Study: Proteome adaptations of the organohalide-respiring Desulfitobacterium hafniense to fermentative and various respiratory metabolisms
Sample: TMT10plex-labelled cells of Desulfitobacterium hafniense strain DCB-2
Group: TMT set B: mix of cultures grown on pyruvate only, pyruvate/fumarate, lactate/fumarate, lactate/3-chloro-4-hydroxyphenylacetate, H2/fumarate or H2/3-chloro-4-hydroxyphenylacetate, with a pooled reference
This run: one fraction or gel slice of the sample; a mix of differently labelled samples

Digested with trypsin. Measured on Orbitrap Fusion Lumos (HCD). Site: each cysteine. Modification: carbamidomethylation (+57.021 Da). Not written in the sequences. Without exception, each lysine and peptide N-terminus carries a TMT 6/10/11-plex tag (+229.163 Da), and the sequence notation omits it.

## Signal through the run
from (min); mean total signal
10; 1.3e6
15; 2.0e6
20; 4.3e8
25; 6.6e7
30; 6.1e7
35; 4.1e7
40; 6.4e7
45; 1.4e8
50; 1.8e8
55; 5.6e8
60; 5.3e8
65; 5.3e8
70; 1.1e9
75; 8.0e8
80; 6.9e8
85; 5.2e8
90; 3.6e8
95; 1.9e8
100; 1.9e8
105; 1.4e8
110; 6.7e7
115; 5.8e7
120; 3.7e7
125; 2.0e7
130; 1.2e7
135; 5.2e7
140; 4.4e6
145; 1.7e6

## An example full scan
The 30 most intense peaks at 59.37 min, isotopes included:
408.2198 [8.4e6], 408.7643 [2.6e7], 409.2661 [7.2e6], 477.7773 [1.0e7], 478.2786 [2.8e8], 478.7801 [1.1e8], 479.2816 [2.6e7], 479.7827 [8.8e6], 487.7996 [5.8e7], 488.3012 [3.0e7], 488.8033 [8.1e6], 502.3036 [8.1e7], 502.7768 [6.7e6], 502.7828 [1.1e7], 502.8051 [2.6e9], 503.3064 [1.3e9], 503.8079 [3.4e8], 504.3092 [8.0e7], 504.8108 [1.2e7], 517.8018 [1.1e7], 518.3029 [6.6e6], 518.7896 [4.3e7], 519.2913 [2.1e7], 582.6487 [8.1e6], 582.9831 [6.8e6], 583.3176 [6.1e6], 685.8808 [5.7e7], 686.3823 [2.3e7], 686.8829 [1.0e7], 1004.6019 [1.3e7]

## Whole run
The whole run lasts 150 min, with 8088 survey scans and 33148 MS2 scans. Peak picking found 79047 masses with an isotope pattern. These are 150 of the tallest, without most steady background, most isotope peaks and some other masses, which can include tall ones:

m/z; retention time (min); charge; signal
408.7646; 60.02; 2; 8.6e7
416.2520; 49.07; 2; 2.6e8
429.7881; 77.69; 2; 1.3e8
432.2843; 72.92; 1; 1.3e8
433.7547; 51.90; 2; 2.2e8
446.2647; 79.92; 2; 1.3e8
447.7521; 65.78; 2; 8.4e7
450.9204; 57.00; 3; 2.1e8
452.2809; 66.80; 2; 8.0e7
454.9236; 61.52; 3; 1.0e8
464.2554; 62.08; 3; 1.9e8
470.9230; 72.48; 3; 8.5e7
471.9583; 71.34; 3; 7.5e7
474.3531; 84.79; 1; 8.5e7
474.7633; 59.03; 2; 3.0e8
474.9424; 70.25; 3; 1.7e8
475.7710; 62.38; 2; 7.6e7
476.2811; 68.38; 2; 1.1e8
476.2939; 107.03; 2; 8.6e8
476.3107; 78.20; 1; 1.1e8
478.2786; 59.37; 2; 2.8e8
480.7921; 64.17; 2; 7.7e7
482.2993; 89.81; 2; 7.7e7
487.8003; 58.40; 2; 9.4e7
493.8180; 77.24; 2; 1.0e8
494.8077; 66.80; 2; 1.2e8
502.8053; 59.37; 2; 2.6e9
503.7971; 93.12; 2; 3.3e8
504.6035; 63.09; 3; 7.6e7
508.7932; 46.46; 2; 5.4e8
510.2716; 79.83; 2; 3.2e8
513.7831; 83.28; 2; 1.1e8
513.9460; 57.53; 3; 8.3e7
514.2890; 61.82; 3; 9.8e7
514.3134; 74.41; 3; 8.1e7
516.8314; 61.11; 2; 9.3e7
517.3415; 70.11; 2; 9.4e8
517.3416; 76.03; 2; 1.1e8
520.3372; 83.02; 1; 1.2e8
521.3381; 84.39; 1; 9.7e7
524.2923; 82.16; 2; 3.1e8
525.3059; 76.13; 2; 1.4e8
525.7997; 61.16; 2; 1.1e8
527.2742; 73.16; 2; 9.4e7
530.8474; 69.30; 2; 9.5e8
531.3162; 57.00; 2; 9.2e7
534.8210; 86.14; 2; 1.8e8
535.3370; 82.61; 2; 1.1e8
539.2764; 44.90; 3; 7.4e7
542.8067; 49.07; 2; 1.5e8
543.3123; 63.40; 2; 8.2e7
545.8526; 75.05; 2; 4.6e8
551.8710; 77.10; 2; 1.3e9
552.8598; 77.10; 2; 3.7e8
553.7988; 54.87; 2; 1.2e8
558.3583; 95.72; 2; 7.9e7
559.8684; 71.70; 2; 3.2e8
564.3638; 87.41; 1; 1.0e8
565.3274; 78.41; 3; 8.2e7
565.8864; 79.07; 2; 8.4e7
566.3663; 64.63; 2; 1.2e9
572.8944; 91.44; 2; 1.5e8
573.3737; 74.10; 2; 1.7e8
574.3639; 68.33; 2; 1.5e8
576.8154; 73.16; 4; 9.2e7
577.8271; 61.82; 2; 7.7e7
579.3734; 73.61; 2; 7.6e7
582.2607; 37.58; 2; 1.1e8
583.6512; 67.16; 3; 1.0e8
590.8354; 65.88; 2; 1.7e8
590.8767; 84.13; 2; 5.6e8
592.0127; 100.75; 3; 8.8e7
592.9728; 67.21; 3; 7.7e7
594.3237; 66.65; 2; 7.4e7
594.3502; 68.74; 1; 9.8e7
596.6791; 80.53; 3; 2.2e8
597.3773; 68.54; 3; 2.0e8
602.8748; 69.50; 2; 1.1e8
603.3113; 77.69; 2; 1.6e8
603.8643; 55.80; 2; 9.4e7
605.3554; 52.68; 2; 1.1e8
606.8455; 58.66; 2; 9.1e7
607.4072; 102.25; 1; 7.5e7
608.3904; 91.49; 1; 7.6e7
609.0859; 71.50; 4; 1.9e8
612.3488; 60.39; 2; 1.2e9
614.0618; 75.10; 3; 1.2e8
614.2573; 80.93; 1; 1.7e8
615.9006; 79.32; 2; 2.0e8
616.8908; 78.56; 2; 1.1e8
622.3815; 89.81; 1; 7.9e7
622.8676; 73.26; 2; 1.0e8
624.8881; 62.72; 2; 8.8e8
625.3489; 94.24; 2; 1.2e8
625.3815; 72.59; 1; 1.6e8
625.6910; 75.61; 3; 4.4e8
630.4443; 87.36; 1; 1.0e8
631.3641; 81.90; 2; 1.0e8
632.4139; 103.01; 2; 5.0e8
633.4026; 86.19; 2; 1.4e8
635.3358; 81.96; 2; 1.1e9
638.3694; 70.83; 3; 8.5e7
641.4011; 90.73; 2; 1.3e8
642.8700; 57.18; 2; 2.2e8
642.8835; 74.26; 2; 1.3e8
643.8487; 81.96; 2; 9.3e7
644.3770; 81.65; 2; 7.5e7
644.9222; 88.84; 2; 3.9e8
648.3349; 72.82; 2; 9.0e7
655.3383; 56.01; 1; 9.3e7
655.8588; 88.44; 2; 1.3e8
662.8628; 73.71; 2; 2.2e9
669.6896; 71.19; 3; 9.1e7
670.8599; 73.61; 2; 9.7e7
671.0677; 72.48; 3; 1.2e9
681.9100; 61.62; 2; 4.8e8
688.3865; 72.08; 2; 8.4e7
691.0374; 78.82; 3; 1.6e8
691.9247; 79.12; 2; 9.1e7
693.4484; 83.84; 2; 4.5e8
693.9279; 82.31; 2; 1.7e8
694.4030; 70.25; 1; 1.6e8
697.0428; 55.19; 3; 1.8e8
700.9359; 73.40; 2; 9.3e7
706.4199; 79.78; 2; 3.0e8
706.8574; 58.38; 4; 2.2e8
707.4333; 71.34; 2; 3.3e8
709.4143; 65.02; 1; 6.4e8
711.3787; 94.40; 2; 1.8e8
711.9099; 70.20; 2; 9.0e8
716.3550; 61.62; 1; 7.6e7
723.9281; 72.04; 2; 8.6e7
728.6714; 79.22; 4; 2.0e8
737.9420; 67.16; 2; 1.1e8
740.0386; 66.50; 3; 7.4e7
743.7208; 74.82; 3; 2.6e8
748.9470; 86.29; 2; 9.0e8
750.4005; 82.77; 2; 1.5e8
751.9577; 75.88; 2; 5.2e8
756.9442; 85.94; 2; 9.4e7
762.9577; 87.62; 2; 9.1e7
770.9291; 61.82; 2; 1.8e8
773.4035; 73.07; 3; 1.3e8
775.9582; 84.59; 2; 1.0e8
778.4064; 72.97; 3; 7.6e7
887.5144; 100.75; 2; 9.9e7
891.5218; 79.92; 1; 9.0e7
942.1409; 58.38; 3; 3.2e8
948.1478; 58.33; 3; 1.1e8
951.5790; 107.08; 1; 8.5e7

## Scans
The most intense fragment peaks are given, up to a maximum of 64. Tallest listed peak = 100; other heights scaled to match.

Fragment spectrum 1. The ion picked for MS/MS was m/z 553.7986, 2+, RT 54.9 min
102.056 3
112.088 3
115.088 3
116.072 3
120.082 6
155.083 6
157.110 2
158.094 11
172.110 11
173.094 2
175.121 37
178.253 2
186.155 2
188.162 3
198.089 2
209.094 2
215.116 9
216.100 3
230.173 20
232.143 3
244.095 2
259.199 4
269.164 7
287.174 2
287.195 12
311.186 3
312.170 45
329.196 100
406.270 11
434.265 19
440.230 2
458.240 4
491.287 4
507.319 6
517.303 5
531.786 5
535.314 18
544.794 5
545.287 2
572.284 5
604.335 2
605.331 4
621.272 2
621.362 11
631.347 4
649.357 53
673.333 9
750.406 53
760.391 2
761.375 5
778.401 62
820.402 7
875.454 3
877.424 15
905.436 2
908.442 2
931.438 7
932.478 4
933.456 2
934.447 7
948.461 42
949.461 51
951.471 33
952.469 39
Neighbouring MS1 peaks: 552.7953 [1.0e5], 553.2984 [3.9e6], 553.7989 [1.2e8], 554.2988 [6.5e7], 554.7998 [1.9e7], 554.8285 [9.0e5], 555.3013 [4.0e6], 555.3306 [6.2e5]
Peptide: GFTNEPGR, high
From: Uncharacterized protein (Dhaf_1141, B8FZX6)
Fragment assignments: {"102.056": "imm(E)", "112.088": "imm(R-NH3)", "120.082": "imm(F)", "155.083": "int(PG)", "157.110": "y1-H2O", "158.094": "y1-NH3", "175.121": "y1", "198.089": "int(TN-H2O)", "215.116": "y2-NH3", "216.100": "int(TN)", "230.173": "intact tag", "232.143": "y2", "244.095": "int(NE)", "259.199": "a1", "287.195": "b1", "311.186": "y3-H2O", "312.170": "y3-NH3", "329.196": "y3", "406.270": "a2", "434.265": "b2", "440.230": "y4-H2O", "458.240": "y4", "507.319": "a3", "517.303": "b3-H2O", "535.314": "b3", "544.794": "prec-H2O²⁺", "545.287": "prec-NH3²⁺", "572.284": "y5", "621.362": "a4", "631.347": "b4-H2O", "649.357": "b4", "673.333": "y6", "750.406": "a5", "760.391": "b5-H2O", "761.375": "b5-NH3", "778.401": "b5", "820.402": "y7", "875.454": "b6", "932.478": "b7"}

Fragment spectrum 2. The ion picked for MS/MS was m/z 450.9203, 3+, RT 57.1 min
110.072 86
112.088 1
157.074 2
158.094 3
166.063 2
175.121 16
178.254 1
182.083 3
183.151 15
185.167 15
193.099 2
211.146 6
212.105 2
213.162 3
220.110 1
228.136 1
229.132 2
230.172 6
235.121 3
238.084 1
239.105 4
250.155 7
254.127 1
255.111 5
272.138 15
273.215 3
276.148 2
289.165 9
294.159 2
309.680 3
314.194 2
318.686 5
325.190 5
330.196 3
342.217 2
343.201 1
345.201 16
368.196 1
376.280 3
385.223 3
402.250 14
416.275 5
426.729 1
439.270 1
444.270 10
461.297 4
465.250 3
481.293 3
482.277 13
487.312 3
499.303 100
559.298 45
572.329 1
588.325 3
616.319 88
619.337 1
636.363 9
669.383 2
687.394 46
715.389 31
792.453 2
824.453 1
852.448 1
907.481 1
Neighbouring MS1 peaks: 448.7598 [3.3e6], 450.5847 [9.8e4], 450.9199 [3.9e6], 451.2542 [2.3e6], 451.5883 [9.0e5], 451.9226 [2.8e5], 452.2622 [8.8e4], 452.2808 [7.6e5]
Peptide: DVDGVHPINR, high
From: Bifunctional protein FolD 2 (folD2, Q24UZ7)
Fragment assignments: {"110.072": "imm(H)", "112.088": "imm(R-NH3)", "158.094": "y1-NH3", "175.121": "y1", "183.151": "int(PI-CO)", "211.146": "int(PI)", "228.136": "int(IN)", "230.172": "intact tag", "235.121": "int(HP)", "250.155": "y4²⁺", "272.138": "y2-NH3", "289.165": "y2", "294.159": "int(GVH)", "318.686": "y5²⁺", "325.190": "int(PIN)", "345.201": "b1", "385.223": "y3-NH3", "402.250": "y3", "416.275": "a2", "426.729": "b6²⁺", "444.270": "b2", "481.293": "y4-H2O", "482.277": "y4-NH3", "499.303": "y4", "559.298": "b3", "588.325": "a4", "616.319": "b4", "619.337": "y5-NH3", "636.363": "y5", "687.394": "a5", "715.389": "b5", "792.453": "y7", "824.453": "a6", "852.448": "b6", "907.481": "y8"}

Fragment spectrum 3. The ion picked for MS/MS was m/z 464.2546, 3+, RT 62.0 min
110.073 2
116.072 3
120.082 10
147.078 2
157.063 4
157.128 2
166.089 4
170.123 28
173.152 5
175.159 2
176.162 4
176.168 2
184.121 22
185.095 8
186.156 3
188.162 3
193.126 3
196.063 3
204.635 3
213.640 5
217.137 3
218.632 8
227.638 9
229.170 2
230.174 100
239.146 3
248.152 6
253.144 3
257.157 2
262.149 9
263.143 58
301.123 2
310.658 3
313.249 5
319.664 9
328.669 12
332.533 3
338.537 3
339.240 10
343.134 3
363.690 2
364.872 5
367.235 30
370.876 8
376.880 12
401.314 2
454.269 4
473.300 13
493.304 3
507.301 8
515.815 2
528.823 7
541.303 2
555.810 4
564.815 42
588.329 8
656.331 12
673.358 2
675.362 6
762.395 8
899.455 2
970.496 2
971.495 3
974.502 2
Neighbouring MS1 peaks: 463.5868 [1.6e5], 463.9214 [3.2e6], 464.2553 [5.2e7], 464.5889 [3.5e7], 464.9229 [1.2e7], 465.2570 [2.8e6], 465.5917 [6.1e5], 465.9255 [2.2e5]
Peptide: HSSDKDPF, high
From: Elongation factor G (fusA, B8G1W3)
Fragment assignments: {"110.073": "imm(H)", "120.082": "imm(F)", "166.089": "y1", "184.121": "b1²⁺", "218.632": "b2-H2O²⁺", "227.638": "b2²⁺", "230.174": "intact tag", "262.149": "b3-H2O²⁺", "263.143": "y2", "319.664": "b4-H2O²⁺", "328.669": "b4²⁺", "339.240": "a1", "367.235": "b1", "454.269": "b2", "473.300": "int(DK)", "507.301": "b5²⁺", "541.303": "b3", "555.810": "b6-H2O²⁺", "564.815": "b6²⁺", "588.329": "int(DKD)", "656.331": "b4", "675.362": "int(SDKD)"}

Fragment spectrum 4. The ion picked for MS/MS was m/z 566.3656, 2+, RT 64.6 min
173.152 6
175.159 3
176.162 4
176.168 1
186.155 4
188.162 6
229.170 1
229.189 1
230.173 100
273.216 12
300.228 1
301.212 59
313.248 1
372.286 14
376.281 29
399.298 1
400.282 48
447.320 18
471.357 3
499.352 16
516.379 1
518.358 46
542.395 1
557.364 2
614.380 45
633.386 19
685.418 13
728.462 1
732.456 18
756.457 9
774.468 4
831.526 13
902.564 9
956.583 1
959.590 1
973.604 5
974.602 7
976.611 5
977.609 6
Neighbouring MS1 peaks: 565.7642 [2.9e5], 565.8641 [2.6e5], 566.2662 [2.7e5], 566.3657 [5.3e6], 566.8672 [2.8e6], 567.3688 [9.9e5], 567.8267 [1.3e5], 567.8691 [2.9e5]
Peptide: AVVDAAK, high
From: Uncharacterized protein (Dhaf_3720, B8FRH6)
Fragment assignments: {"230.173": "intact tag", "273.216": "a1", "301.212": "b1", "372.286": "a2", "376.281": "y1", "400.282": "b2", "447.320": "y2", "471.357": "a3", "499.352": "b3", "518.358": "y3", "557.364": "prec-H2O²⁺", "614.380": "b4", "633.386": "y4", "685.418": "b5", "728.462": "a6", "732.456": "y5", "756.457": "b6", "831.526": "y6"}

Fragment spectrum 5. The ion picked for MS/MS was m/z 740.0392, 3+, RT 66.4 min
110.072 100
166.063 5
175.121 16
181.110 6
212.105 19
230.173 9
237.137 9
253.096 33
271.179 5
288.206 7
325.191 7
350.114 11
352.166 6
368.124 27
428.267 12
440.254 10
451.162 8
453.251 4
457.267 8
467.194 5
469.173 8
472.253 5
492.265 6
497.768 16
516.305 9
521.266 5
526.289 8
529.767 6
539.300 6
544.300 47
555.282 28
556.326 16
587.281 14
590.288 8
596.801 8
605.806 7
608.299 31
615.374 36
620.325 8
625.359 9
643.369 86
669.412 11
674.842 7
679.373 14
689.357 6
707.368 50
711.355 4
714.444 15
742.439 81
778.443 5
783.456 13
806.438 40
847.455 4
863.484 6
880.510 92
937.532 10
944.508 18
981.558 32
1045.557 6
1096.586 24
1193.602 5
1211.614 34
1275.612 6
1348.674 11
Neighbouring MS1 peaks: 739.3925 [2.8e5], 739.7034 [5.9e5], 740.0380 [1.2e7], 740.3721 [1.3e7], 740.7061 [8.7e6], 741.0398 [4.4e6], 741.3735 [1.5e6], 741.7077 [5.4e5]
Peptide: M[Oxidation]GSSVVHDDTPNIQGM[Oxidation]IR, high
From: Large ribosomal subunit protein uL30 (rpmD, B8G1Y4)
Fragment assignments: {"110.072": "imm(H)", "175.121": "y1", "230.173": "intact tag", "271.179": "y2-NH3", "288.206": "y2", "325.191": "int(PNI)", "352.166": "int(VHD)", "368.124": "int(HDD)", "428.267": "y4-CH4SO", "453.251": "int(PNIQ)", "457.267": "b3-CH4SO", "467.194": "int(VHDD)", "469.173": "int(HDDT)", "472.253": "b7²⁺", "492.265": "y4", "521.266": "b3", "529.767": "b8²⁺", "544.300": "b4-CH4SO", "556.326": "y5-CH4SO", "587.281": "b9²⁺", "590.288": "b4-H2O", "608.299": "b4", "620.325": "y5", "643.369": "b5-CH4SO", "669.412": "y6-CH4SO", "679.373": "a5", "689.357": "b5-H2O", "707.368": "b5", "742.439": "b6-CH4SO", "778.443": "a6", "783.456": "y7-CH4SO", "806.438": "b6", "847.455": "y7", "880.510": "y8-CH4SO", "944.508": "y8", "981.558": "y9-CH4SO", "1045.557": "y9", "1096.586": "y10-CH4SO", "1211.614": "y11-CH4SO", "1275.612": "y11", "1348.674": "y12-CH4SO"}

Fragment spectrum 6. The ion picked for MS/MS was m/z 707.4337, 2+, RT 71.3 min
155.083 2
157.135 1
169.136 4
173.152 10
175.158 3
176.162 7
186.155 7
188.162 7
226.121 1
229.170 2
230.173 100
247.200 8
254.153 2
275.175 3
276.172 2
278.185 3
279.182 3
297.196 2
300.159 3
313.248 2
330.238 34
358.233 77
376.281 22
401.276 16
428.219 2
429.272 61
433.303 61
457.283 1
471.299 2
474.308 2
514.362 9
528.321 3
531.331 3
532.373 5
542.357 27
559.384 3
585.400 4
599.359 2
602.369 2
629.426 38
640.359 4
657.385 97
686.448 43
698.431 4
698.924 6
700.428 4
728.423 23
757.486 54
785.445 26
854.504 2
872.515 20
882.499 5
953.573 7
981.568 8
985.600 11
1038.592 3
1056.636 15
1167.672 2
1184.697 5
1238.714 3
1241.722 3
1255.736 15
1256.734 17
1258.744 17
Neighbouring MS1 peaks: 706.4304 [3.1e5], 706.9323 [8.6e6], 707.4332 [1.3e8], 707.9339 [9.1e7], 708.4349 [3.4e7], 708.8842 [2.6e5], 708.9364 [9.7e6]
Peptide: QALDAGPVGK, high
From: Major membrane immunogen, membrane-anchored lipoprotein (Dhaf_1503, B8FP30)
Fragment assignments: {"155.083": "int(GP)", "226.121": "int(AGP)", "230.173": "intact tag", "254.153": "int(GPV)", "300.159": "int(ALD)", "330.238": "a1", "358.233": "b1", "376.281": "y1", "401.276": "a2", "429.272": "b2", "433.303": "y2", "514.362": "a3", "532.373": "y3", "542.357": "b3", "629.426": "y4", "640.359": "b4-NH3", "657.385": "b4", "686.448": "y5", "698.431": "prec-H2O²⁺", "698.924": "prec-NH3²⁺", "700.428": "a5", "728.423": "b5", "757.486": "y6", "785.445": "b6", "854.504": "y7-H2O", "872.515": "y7", "882.499": "b7", "953.573": "a8", "981.568": "b8", "985.600": "y8", "1038.592": "b9", "1056.636": "y9"}

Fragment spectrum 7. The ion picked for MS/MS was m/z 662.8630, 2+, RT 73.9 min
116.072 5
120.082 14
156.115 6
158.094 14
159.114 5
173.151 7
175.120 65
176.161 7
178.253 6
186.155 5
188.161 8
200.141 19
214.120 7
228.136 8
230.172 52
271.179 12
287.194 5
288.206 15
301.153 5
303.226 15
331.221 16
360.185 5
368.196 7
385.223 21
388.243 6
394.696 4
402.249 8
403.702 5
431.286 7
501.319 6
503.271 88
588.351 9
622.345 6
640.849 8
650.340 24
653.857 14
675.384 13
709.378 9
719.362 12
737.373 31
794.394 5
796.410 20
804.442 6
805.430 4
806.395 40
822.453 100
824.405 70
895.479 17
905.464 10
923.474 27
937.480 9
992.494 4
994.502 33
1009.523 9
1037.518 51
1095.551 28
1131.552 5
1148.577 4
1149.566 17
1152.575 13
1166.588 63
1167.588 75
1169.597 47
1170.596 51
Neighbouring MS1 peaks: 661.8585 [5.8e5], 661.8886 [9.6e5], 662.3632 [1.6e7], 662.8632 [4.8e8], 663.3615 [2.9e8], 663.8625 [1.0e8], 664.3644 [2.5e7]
Peptide: TGDFSSVNIR, high
From: Putative cell wall binding repeat 2-containing protein (Dhaf_4483, B8FWI6)
Fragment assignments: {"120.082": "imm(F)", "158.094": "y1-NH3", "175.120": "y1", "200.141": "int(NI-CO)", "214.120": "int(VN)", "228.136": "int(NI)", "230.172": "intact tag", "271.179": "y2-NH3", "288.206": "y2", "301.153": "int(SVN)", "303.226": "a1", "331.221": "b1", "385.223": "y3-NH3", "388.243": "b2", "402.249": "y3", "501.319": "y4", "503.271": "b3", "588.351": "y5", "622.345": "a4", "650.340": "b4", "653.857": "prec-H2O²⁺", "675.384": "y6", "709.378": "a5", "719.362": "b5-H2O", "737.373": "b5", "796.410": "a6", "804.442": "y7-H2O", "805.430": "y7-NH3", "806.395": "b6-H2O", "822.453": "y7", "824.405": "b6", "895.479": "a7", "905.464": "b7-H2O", "923.474": "b7", "937.480": "y8", "994.502": "y9", "1009.523": "a8", "1037.518": "b8"}

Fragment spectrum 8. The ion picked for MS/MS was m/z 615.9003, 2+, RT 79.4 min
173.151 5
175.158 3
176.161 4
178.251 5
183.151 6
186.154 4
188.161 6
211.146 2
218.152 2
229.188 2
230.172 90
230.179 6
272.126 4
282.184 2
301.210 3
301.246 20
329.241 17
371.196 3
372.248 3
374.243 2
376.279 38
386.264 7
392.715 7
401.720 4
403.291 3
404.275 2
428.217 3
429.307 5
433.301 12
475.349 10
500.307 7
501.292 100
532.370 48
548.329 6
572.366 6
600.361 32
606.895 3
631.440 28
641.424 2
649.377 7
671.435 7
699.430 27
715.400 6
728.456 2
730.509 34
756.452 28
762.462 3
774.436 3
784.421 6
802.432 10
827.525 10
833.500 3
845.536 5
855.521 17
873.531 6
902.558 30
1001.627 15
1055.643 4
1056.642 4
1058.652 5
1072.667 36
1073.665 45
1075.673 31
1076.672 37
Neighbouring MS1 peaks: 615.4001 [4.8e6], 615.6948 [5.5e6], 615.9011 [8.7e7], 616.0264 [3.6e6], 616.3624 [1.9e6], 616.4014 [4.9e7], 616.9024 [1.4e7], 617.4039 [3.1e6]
Peptide: VGDVVGVK, high
From: Small ribosomal subunit protein uS4 (rpsD, B8G1Z3)
Fragment assignments: {"230.172": "intact tag", "272.126": "int(GDV)", "301.246": "a1", "329.241": "b1", "371.196": "int(GDVV)", "376.279": "y1", "386.264": "b2", "475.349": "y2", "501.292": "b3", "532.370": "y3", "572.366": "a4", "600.361": "b4", "606.895": "prec-H2O²⁺", "631.440": "y4", "671.435": "a5", "699.430": "b5", "728.456": "a6", "730.509": "y5", "756.452": "b6", "827.525": "y6-H2O", "845.536": "y6", "855.521": "b7", "902.558": "y7"}

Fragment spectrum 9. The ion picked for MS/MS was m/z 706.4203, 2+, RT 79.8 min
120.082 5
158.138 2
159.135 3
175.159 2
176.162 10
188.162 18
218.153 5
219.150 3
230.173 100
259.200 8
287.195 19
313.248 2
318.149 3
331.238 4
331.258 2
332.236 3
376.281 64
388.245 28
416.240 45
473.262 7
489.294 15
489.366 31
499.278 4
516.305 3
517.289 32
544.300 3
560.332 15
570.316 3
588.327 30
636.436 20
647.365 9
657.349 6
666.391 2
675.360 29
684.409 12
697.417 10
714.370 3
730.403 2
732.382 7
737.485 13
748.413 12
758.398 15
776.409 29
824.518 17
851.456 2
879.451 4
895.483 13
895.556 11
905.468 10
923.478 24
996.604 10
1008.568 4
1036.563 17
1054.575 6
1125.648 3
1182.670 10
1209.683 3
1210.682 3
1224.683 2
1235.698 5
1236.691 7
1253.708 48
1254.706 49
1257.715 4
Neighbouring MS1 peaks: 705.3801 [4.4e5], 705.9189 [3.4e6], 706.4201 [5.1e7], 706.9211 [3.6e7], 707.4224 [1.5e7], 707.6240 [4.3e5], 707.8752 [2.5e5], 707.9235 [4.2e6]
Peptide: GETASTFLK, high
From: 3-chloro-4-hydroxyphenylacetate reductive dehalogenase (cprA, P81594)
Fragment assignments: {"120.082": "imm(F)", "230.173": "intact tag", "259.200": "a1", "287.195": "b1", "376.281": "y1", "388.245": "a2", "416.240": "b2", "489.294": "a3", "489.366": "y2", "499.278": "b3-H2O", "517.289": "b3", "560.332": "a4", "570.316": "b4-H2O", "588.327": "b4", "636.436": "y3", "647.365": "a5", "657.349": "b5-H2O", "675.360": "b5", "697.417": "prec-H2O²⁺", "737.485": "y4", "748.413": "a6", "758.398": "b6-H2O", "776.409": "b6", "824.518": "y5", "895.483": "a7", "895.556": "y6", "905.468": "b7-H2O", "923.478": "b7", "996.604": "y7", "1008.568": "a8", "1036.563": "b8", "1125.648": "y8"}

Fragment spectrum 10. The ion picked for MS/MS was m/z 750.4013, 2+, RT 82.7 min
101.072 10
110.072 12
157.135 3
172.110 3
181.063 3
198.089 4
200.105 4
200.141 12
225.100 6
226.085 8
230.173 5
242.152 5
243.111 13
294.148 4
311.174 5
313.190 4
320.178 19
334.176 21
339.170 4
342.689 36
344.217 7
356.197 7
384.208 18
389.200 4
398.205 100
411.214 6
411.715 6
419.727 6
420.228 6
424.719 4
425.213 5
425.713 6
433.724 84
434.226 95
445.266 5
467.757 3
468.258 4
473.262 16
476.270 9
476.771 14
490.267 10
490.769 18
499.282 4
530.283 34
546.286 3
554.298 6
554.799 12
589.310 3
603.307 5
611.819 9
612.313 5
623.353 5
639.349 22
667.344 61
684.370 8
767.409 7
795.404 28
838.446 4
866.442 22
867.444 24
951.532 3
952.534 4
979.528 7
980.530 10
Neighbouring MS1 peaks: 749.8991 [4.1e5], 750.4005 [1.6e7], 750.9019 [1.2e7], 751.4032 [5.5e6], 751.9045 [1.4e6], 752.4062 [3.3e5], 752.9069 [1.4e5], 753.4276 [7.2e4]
Peptide: NEGHQAIQNIF, high
From: Rubrerythrin (Dhaf_0382, B8G1S6)
Fragment assignments: {"101.072": "imm(Q)", "110.072": "imm(H)", "172.110": "int(QA-CO)", "200.105": "int(QA)", "230.173": "intact tag", "242.152": "int(IQ)", "243.111": "int(QN)", "313.190": "int(QAI)", "344.217": "b1", "356.197": "int(IQN)", "389.200": "b5-H2O²⁺", "398.205": "b5²⁺", "424.719": "b6-H2O²⁺", "425.213": "b6-NH3²⁺", "433.724": "b6²⁺", "445.266": "a2", "473.262": "b2", "490.267": "b7²⁺", "530.283": "b3", "554.298": "b8²⁺", "639.349": "a4", "667.344": "b4", "767.409": "a5", "795.404": "b5", "838.446": "a6", "866.442": "b6", "951.532": "a7", "979.528": "b7"}

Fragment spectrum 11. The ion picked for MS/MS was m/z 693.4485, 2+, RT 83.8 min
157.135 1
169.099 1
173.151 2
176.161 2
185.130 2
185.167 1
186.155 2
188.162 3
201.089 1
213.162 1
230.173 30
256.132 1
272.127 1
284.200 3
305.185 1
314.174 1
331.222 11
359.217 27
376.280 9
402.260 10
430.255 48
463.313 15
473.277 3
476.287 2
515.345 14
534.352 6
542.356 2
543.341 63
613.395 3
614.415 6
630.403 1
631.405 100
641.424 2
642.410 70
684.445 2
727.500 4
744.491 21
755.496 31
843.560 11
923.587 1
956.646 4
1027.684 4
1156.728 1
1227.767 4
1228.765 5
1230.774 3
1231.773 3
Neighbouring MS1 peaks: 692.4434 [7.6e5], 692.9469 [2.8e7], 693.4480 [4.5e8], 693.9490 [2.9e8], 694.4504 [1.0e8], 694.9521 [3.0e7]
Peptide: EAIVIPASK, high
From: Histone family protein DNA-binding protein (Dhaf_0135, B8FZC1)
Fragment assignments: {"157.135": "int(AI-CO)", "169.099": "int(PA)", "185.130": "int(AI)", "185.167": "int(IV-CO)", "213.162": "int(IV)", "230.173": "intact tag", "256.132": "int(PAS)", "284.200": "int(AIV)", "331.222": "a1", "359.217": "b1", "376.280": "y1", "402.260": "a2", "430.255": "b2", "463.313": "y2", "515.345": "a3", "534.352": "y3", "543.341": "b3", "613.395": "y4-H2O", "614.415": "a4", "631.405": "y4", "642.410": "b4", "684.445": "prec-H2O²⁺", "727.500": "a5", "744.491": "y5", "755.496": "b5", "843.560": "y6", "923.587": "b7", "956.646": "y7", "1027.684": "y8"}

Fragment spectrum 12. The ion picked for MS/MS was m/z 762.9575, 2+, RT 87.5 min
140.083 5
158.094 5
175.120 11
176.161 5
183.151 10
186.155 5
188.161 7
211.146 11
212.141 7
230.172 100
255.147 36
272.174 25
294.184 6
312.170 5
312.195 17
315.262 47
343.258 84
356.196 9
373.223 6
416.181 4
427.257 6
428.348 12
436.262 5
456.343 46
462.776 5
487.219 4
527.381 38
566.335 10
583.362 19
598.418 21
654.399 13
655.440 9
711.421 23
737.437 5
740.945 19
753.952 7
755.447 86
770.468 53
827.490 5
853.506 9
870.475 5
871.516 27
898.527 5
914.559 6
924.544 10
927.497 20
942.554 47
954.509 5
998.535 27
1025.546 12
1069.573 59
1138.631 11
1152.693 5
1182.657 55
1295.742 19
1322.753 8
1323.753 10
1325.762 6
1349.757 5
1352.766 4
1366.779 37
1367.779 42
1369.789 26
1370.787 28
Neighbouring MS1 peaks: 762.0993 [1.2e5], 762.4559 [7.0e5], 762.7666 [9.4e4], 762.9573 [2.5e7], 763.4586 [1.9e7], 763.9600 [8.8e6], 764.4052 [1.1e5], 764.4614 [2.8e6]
Peptide: LIAAGDTAPLTPR, high
From: Hydrogen:quinone oxidoreductase (Dhaf_2742, B8FWF6)
Fragment assignments: {"158.094": "y1-NH3", "175.120": "y1", "183.151": "int(PL-CO)", "211.146": "int(PL)", "230.172": "intact tag", "255.147": "y2-NH3", "272.174": "y2", "294.184": "int(PLT-H2O)", "312.195": "int(PLT)", "315.262": "a1", "343.258": "b1", "356.196": "y3-NH3", "373.223": "y3", "428.348": "a2", "456.343": "b2", "527.381": "b3", "566.335": "y5-NH3", "583.362": "y5", "598.418": "b4", "654.399": "y6", "655.440": "b5", "737.437": "y7-H2O", "753.952": "prec-H2O²⁺", "755.447": "y7", "770.468": "b6", "853.506": "b7-H2O", "870.475": "y8", "871.516": "b7", "914.559": "a8", "924.544": "b8-H2O", "927.497": "y9", "942.554": "b8", "998.535": "y10", "1069.573": "y11", "1152.693": "b10", "1182.657": "y12"}

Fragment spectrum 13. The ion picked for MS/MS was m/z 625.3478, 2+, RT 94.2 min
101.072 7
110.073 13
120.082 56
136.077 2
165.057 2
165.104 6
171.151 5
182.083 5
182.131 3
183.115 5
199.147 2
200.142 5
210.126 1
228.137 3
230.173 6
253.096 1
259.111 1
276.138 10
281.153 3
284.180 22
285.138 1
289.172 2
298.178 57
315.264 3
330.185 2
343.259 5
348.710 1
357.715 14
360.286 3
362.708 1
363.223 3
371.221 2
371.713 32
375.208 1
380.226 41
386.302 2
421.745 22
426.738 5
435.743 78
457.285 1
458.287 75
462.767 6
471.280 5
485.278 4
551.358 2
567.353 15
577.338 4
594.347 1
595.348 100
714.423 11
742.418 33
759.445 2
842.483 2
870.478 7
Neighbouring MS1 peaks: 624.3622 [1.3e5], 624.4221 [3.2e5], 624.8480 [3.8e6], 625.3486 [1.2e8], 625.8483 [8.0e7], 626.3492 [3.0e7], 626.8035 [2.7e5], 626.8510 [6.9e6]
Peptide: LDHFQVVY, high
From: NADH-quinone oxidoreductase subunit C (nuoC, B8FRK5)
Fragment assignments: {"101.072": "imm(Q)", "110.073": "imm(H)", "120.082": "imm(F)", "136.077": "imm(Y)", "171.151": "int(VV-CO)", "182.083": "y1", "199.147": "int(VV)", "200.142": "int(QV-CO)", "228.137": "int(QV)", "230.173": "intact tag", "253.096": "int(DH)", "276.138": "int(FQ)", "281.153": "y2", "285.138": "int(HF)", "315.264": "a1", "343.259": "b1", "362.708": "b4-H2O²⁺", "371.713": "b4²⁺", "375.208": "int(FQV)", "380.226": "y3", "426.738": "b5-H2O²⁺", "435.743": "b5²⁺", "458.287": "b2", "485.278": "b6²⁺", "567.353": "a3", "577.338": "b3-H2O", "595.348": "b3", "714.423": "a4", "742.418": "b4", "842.483": "a5", "870.478": "b5"}

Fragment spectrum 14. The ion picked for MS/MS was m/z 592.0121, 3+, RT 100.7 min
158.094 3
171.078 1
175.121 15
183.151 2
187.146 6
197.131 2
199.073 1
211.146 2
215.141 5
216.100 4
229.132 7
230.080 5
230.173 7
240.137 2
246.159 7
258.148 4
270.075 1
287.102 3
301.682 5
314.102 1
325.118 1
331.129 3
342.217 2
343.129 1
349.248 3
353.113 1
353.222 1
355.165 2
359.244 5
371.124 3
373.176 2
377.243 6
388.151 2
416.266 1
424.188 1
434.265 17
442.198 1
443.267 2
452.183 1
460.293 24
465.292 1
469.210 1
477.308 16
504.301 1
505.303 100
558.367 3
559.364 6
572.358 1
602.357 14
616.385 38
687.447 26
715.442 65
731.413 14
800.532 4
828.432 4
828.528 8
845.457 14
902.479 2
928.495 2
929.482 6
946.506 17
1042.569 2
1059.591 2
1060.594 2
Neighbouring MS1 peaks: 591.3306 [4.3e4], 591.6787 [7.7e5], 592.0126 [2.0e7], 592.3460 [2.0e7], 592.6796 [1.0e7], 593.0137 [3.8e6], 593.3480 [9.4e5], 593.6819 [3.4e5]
Peptide: FGAPLITNDGVTIAR, high
From: Chaperonin GroEL (groEL, B8FNT7)
Fragment assignments: {"158.094": "y1-NH3", "175.121": "y1", "183.151": "int(PL-CO)", "187.146": "int(IT-CO)", "197.131": "int(IT-H2O)", "211.146": "int(PL)", "215.141": "int(IT)", "216.100": "int(TN)", "229.132": "y2-NH3", "230.080": "int(ND)", "230.173": "intact tag", "240.137": "int(GVT-H2O)", "246.159": "y2", "258.148": "int(GVT)", "287.102": "int(NDG)", "331.129": "int(TND)", "342.217": "y3-NH3", "349.248": "a1", "359.244": "y3", "373.176": "int(DGVT)", "377.243": "b1", "388.151": "int(TNDG)", "434.265": "b2", "443.267": "y4-NH3", "460.293": "y4", "477.308": "a3", "505.303": "b3", "559.364": "y5", "602.357": "b4", "616.385": "y6", "687.447": "a5", "715.442": "b5", "731.413": "y7", "800.532": "a6", "828.432": "y8-NH3", "828.528": "b6", "845.457": "y8", "928.495": "y9-H2O", "929.482": "y9-NH3", "946.506": "y9", "1042.569": "y10-NH3", "1059.591": "y10", "1060.594": "y10 13C"}

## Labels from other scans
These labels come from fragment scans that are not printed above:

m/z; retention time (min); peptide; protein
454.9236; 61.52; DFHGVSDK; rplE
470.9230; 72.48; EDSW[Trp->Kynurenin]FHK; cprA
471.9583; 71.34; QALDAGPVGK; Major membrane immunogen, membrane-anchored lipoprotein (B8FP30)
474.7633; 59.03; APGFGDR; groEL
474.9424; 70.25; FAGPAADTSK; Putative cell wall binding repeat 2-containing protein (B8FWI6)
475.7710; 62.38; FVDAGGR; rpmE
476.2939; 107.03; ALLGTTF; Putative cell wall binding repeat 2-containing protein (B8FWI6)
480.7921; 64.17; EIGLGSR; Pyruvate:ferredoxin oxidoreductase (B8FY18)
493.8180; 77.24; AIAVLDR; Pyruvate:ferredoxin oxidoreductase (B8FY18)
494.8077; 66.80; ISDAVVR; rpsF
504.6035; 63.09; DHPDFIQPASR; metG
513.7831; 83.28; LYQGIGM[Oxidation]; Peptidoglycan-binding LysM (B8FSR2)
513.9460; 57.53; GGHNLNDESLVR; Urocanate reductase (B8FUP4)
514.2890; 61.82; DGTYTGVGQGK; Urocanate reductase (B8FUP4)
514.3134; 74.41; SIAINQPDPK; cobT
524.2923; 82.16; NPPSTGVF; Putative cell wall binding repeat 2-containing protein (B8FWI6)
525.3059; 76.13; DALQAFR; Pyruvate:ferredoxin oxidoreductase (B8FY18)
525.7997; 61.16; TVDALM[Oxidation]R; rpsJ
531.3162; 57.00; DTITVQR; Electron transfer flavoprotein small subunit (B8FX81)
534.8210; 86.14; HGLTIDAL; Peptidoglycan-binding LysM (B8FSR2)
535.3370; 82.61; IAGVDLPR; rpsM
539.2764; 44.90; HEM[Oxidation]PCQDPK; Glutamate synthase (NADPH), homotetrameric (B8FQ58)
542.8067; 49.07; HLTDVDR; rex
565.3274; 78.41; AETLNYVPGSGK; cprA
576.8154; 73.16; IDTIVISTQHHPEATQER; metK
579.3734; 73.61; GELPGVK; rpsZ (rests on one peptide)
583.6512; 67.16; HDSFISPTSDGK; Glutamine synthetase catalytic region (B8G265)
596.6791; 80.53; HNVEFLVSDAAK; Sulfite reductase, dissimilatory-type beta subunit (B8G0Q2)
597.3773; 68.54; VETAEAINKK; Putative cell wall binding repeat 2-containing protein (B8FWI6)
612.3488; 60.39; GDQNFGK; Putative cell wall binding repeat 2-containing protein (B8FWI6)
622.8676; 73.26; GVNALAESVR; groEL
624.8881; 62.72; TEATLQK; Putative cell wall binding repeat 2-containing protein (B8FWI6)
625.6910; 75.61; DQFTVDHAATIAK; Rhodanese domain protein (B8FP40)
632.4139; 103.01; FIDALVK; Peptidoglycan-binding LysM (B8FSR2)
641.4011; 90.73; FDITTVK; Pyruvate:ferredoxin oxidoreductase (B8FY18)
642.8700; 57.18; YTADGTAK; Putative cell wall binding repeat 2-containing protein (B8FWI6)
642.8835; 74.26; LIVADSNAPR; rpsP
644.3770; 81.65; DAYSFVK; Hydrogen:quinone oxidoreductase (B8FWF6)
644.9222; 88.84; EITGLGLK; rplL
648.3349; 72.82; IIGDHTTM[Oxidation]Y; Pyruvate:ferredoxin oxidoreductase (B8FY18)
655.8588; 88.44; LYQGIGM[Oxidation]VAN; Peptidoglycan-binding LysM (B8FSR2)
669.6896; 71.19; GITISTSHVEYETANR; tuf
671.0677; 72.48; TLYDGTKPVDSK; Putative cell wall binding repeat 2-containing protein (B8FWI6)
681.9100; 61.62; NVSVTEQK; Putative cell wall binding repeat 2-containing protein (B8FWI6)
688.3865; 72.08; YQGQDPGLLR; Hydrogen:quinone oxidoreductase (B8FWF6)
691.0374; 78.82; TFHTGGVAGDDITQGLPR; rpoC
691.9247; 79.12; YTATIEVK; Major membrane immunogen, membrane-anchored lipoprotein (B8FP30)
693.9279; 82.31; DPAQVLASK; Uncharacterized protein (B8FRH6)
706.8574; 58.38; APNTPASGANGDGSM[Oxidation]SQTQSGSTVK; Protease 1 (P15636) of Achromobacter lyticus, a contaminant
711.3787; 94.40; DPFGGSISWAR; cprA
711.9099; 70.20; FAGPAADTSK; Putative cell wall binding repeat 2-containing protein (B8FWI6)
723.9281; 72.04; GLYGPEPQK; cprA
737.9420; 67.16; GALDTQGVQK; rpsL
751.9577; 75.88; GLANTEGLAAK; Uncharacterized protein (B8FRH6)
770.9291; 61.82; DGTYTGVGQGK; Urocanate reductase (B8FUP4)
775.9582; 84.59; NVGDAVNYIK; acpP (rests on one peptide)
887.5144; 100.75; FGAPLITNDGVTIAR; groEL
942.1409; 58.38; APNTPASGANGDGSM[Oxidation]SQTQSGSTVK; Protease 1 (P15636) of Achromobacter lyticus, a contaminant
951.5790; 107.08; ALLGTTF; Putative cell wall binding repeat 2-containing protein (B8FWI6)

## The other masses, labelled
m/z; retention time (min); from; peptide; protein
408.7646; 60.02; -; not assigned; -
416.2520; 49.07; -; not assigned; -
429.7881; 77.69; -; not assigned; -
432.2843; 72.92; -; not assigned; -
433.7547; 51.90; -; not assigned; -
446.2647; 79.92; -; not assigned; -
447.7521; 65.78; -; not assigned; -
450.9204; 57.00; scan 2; DVDGVHPINR; folD2
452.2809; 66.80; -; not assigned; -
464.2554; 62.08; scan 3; HSSDKDPF; fusA
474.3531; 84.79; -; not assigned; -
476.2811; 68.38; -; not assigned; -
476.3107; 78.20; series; likely a PEG-type polymer or detergent, one of a series 44.026 Da apart in neutral mass; -
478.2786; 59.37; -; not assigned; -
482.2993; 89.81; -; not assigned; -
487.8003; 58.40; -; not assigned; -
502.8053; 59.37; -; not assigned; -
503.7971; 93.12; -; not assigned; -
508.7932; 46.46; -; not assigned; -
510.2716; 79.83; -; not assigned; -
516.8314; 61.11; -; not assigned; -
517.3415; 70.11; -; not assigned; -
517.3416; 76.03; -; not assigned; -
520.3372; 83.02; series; likely a PEG-type polymer or detergent, one of a series 44.026 Da apart in neutral mass; -
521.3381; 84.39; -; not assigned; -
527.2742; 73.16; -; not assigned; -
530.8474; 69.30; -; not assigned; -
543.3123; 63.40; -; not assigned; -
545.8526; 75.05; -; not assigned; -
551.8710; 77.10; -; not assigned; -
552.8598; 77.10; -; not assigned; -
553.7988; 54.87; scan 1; GFTNEPGR; Uncharacterized protein (B8FZX6)
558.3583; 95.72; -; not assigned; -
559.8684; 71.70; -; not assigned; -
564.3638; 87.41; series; likely a PEG-type polymer or detergent, one of a series 44.026 Da apart in neutral mass; -
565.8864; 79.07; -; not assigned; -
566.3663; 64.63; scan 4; AVVDAAK; Uncharacterized protein (B8FRH6)
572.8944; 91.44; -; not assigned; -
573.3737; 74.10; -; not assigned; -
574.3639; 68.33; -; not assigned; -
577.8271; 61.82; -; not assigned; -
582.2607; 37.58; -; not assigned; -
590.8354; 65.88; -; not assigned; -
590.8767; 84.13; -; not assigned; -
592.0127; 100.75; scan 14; FGAPLITNDGVTIAR; groEL
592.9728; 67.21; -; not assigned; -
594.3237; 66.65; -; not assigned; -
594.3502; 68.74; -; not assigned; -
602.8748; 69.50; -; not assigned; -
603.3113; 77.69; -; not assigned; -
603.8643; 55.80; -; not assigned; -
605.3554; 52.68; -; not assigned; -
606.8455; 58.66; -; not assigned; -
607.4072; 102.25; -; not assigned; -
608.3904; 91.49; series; likely a PEG-type polymer or detergent, one of a series 44.026 Da apart in neutral mass; -
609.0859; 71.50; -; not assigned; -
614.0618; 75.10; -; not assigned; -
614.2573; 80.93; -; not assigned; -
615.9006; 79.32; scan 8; VGDVVGVK; rpsD
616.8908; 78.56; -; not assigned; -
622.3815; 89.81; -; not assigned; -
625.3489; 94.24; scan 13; LDHFQVVY; nuoC
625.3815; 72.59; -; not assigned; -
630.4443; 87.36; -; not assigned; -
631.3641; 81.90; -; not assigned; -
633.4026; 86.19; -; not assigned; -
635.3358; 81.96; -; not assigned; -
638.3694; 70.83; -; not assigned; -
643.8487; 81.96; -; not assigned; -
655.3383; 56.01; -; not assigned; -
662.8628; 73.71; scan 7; TGDFSSVNIR; Putative cell wall binding repeat 2-containing protein (B8FWI6)
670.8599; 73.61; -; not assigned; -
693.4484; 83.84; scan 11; EAIVIPASK; Histone family protein DNA-binding protein (B8FZC1)
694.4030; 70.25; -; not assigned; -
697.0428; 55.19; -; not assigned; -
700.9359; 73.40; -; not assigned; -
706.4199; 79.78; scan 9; GETASTFLK; cprA
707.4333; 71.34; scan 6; QALDAGPVGK; Major membrane immunogen, membrane-anchored lipoprotein (B8FP30)
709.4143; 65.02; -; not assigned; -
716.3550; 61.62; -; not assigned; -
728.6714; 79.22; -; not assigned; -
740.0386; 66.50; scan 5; M[Oxidation]GSSVVHDDTPNIQGM[Oxidation]IR; rpmD
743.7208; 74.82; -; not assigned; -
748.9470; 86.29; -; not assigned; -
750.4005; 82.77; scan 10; NEGHQAIQNIF; Rubrerythrin (B8G1S6)
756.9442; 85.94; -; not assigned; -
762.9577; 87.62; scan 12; LIAAGDTAPLTPR; Hydrogen:quinone oxidoreductase (B8FWF6)
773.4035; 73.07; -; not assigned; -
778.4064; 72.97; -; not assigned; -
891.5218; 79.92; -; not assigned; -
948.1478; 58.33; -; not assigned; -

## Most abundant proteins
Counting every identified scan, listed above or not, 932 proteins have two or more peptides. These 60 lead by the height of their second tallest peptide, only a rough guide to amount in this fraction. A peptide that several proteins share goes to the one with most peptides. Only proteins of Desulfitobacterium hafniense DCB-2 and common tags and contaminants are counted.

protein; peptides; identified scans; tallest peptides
Putative cell wall binding repeat 2-containing protein (Dhaf_4483, B8FWI6); 84; 121; 2.2e9 1.2e9 1.2e9
Uncharacterized protein (Dhaf_3720, B8FRH6); 29; 39; 1.2e9 5.2e8 1.7e8
Peptidoglycan-binding LysM (Dhaf_2242, B8FSR2); 31; 48; 5.0e8 1.8e8 1.3e8
3-chloro-4-hydroxyphenylacetate reductive dehalogenase (cprA, P81594); 18; 42; 3.0e8 1.8e8 8.6e7
Pyruvate:ferredoxin oxidoreductase (Dhaf_0054, B8FY18); 53; 78; 1.4e8 1.3e8 1.0e8
Chaperonin GroEL (groEL, B8FNT7); 12; 14; 3.0e8 1.0e8 9.9e7
Major membrane immunogen, membrane-anchored lipoprotein (Dhaf_1503, B8FP30); 12; 36; 3.3e8 9.1e7 5.5e7
Hydrogen:quinone oxidoreductase (Dhaf_2742, B8FWF6); 20; 34; 9.1e7 8.4e7 7.5e7
Urocanate reductase (Dhaf_4309, B8FUP4); 19; 33; 1.8e8 8.3e7 6.3e7
Rhodanese domain protein (Dhaf_1513, B8FP40); 9; 19; 4.4e8 6.9e7 5.7e7
Rubrerythrin (Dhaf_0382, B8G1S6); 9; 13; 1.5e8 6.8e7 5.4e6
Large ribosomal subunit protein uL10 (rplJ, B8G1V2); 9; 12; 7.1e7 6.8e7 5.1e7
Electron transfer flavoprotein small subunit (Dhaf_2776, B8FX81); 6; 7; 9.2e7 6.5e7 2.8e7
Flagellin (Dhaf_4189, B8FTV4); 18; 23; 6.6e7 5.9e7 5.8e7
Histone family protein DNA-binding protein (Dhaf_0135, B8FZC1); 6; 9; 4.5e8 5.8e7 3.2e6
Extracellular solute-binding protein family 5 (Dhaf_3016, B8FZX8); 12; 28; 6.1e7 5.7e7 3.7e7
Small ribosomal subunit protein uS4 (rpsD, B8G1Z3); 8; 9; 2.0e8 5.7e7 2.1e7
Elongation factor Tu (tuf, B8G1W4); 26; 33; 9.1e7 5.4e7 2.2e7
Chaperone protein DnaK (dnaK, B8FUN4); 14; 19; 6.1e7 4.8e7 2.7e7
Bifunctional protein FolD 2 (folD2, Q24UZ7); 7; 12; 2.1e8 4.7e7 3.0e7
Ferritin (Dhaf_2260, B8FST0); 7; 10; 5.0e7 4.7e7 3.5e7
Redox-sensing transcriptional repressor Rex (rex, B8FVF9); 4; 6; 1.5e8 4.7e7 1.1e7
Small ribosomal subunit protein uS13 (rpsM, B8G1Z1); 4; 6; 1.1e8 4.7e7 4.3e7
Large ribosomal subunit protein uL22 (rplV, B8G1X1); 3; 4; 7.4e7 4.5e7 1.6e6
Carbon monoxide dehydrogenase (Dhaf_2798, B8FXA3); 22; 32; 5.4e7 4.4e7 3.3e7
Formate--tetrahydrofolate ligase 1 (fhs1, Q251P8); 17; 25; 5.1e7 4.2e7 2.8e7
Large ribosomal subunit protein uL18 (rplR, B8G1Y2); 4; 5; 6.0e7 4.2e7 2.1e7
Citryl-CoA lyase (Dhaf_3086, B8G048); 7; 16; 4.3e7 3.8e7 3.1e7
Adenosylcobinamide kinase (Dhaf_3286, B8G2F4); 7; 13; 4.9e7 3.8e7 1.5e7
Elongation factor G (fusA, B8G1W3); 18; 26; 1.9e8 3.7e7 3.3e7
CO-methylating acetyl-CoA synthase (Dhaf_2797, B8FXA2); 19; 25; 1.1e8 3.7e7 3.1e7
CO dehydrogenase/acetyl-CoA synthase delta subunit, TIM barrel (Dhaf_2796, B8FXA1); 7; 12; 7.1e7 3.7e7 2.6e7
Nucleoside diphosphate kinase (ndk, B8FZD1); 3; 7; 4.7e7 3.7e7 2.1e7
Co-chaperonin GroES (groES, B8FNT6); 4; 6; 9.7e7 3.7e7 2.5e6
Sulfite reductase, dissimilatory-type beta subunit (Dhaf_0253, B8G0Q2); 12; 23; 2.2e8 3.6e7 1.7e7
Aldehyde oxidase and xanthine dehydrogenase molybdopterin binding (Dhaf_3146, B8G1B6); 25; 35; 3.5e7 3.4e7 3.2e7
Large ribosomal subunit protein uL15 (rplO, B8G1Y5); 6; 8; 6.4e7 3.2e7 7.4e6
Large ribosomal subunit protein uL1 (rplA, B8G1V1); 5; 6; 5.8e7 3.2e7 1.9e7
Glutamate synthase (NADPH), homotetrameric (Dhaf_3501, B8FQ58); 10; 18; 7.4e7 3.1e7 2.9e7
Large ribosomal subunit protein uL6 (rplF, B8G1Y1); 7; 10; 6.0e7 3.0e7 8.4e6
Small ribosomal subunit protein uS9 (rpsI, B8FW05); 5; 5; 3.2e7 3.0e7 2.0e7
Large ribosomal subunit protein uL30 (rpmD, B8G1Y4); 5; 9; 7.4e7 2.9e7 1.7e6
Large ribosomal subunit protein bL17 (rplQ, B8G1Z5); 4; 5; 5.5e7 2.9e7 7.3e6
Protease 1 (P15636, Achromobacter lyticus), a common contaminant; 28; 44; 2.2e8 2.8e7 2.2e7
CO dehydrogenase/acetyl-CoA synthase delta subunit, TIM barrel (Dhaf_2793, B8FX98); 11; 15; 6.7e7 2.7e7 1.5e7
Large ribosomal subunit protein uL5 (rplE, B8G1X8); 6; 13; 1.0e8 2.7e7 1.8e7
Hydrogenase (NiFe) small subunit HydA (Dhaf_2743, B8FWF7); 10; 13; 3.5e7 2.5e7 7.2e6
4-hydroxy-3-methylbut-2-enyl diphosphate reductase (ispH, B8G2Q3); 8; 11; 3.3e7 2.5e7 2.3e7
S-adenosylmethionine synthase (metK, B8FSB9); 5; 9; 9.2e7 2.5e7 9.3e6
4Fe-4S ferredoxin-type domain-containing protein (Dhaf_3083, B8G045); 15; 21; 2.5e7 2.4e7 2.2e7
Peptidoglycan-binding LysM (Dhaf_2273, B8FSU3); 10; 14; 3.4e7 2.4e7 2.0e7
Small ribosomal subunit protein bS16 (rpsP, B8FRL6); 2; 12; 1.3e8 2.4e7
Elongation factor Ts (tsf, B8FRG4); 5; 9; 4.0e7 2.4e7 1.3e7
Glutamine synthetase catalytic region (Dhaf_1327, B8G265); 14; 17; 1.0e8 2.3e7 5.6e6
D-lactate dehydrogenase (Cytochrome) (Dhaf_4382, B8FVI5); 9; 16; 6.1e7 2.3e7 1.5e7
Uroporphyrinogen decarboxylase (URO-D) domain-containing protein (Dhaf_0721, B8FVZ9); 10; 15; 2.9e7 2.3e7 6.1e6
PRC-barrel domain-containing protein (Dhaf_3061, B8G023); 3; 6; 3.8e7 2.3e7 3.5e6
UPF0342 protein DSY1594 (DSY1594, Q24X59); 3; 5; 3.9e7 2.3e7 2.5e6
Putative K(+)-stimulated pyrophosphate-energized sodium pump (hppA, B8FXV7); 13; 21; 4.8e7 2.2e7 1.7e7
ABC transporter substrate-binding protein (Dhaf_4553, B8FWQ6); 7; 10; 2.8e7 2.2e7 5.1e6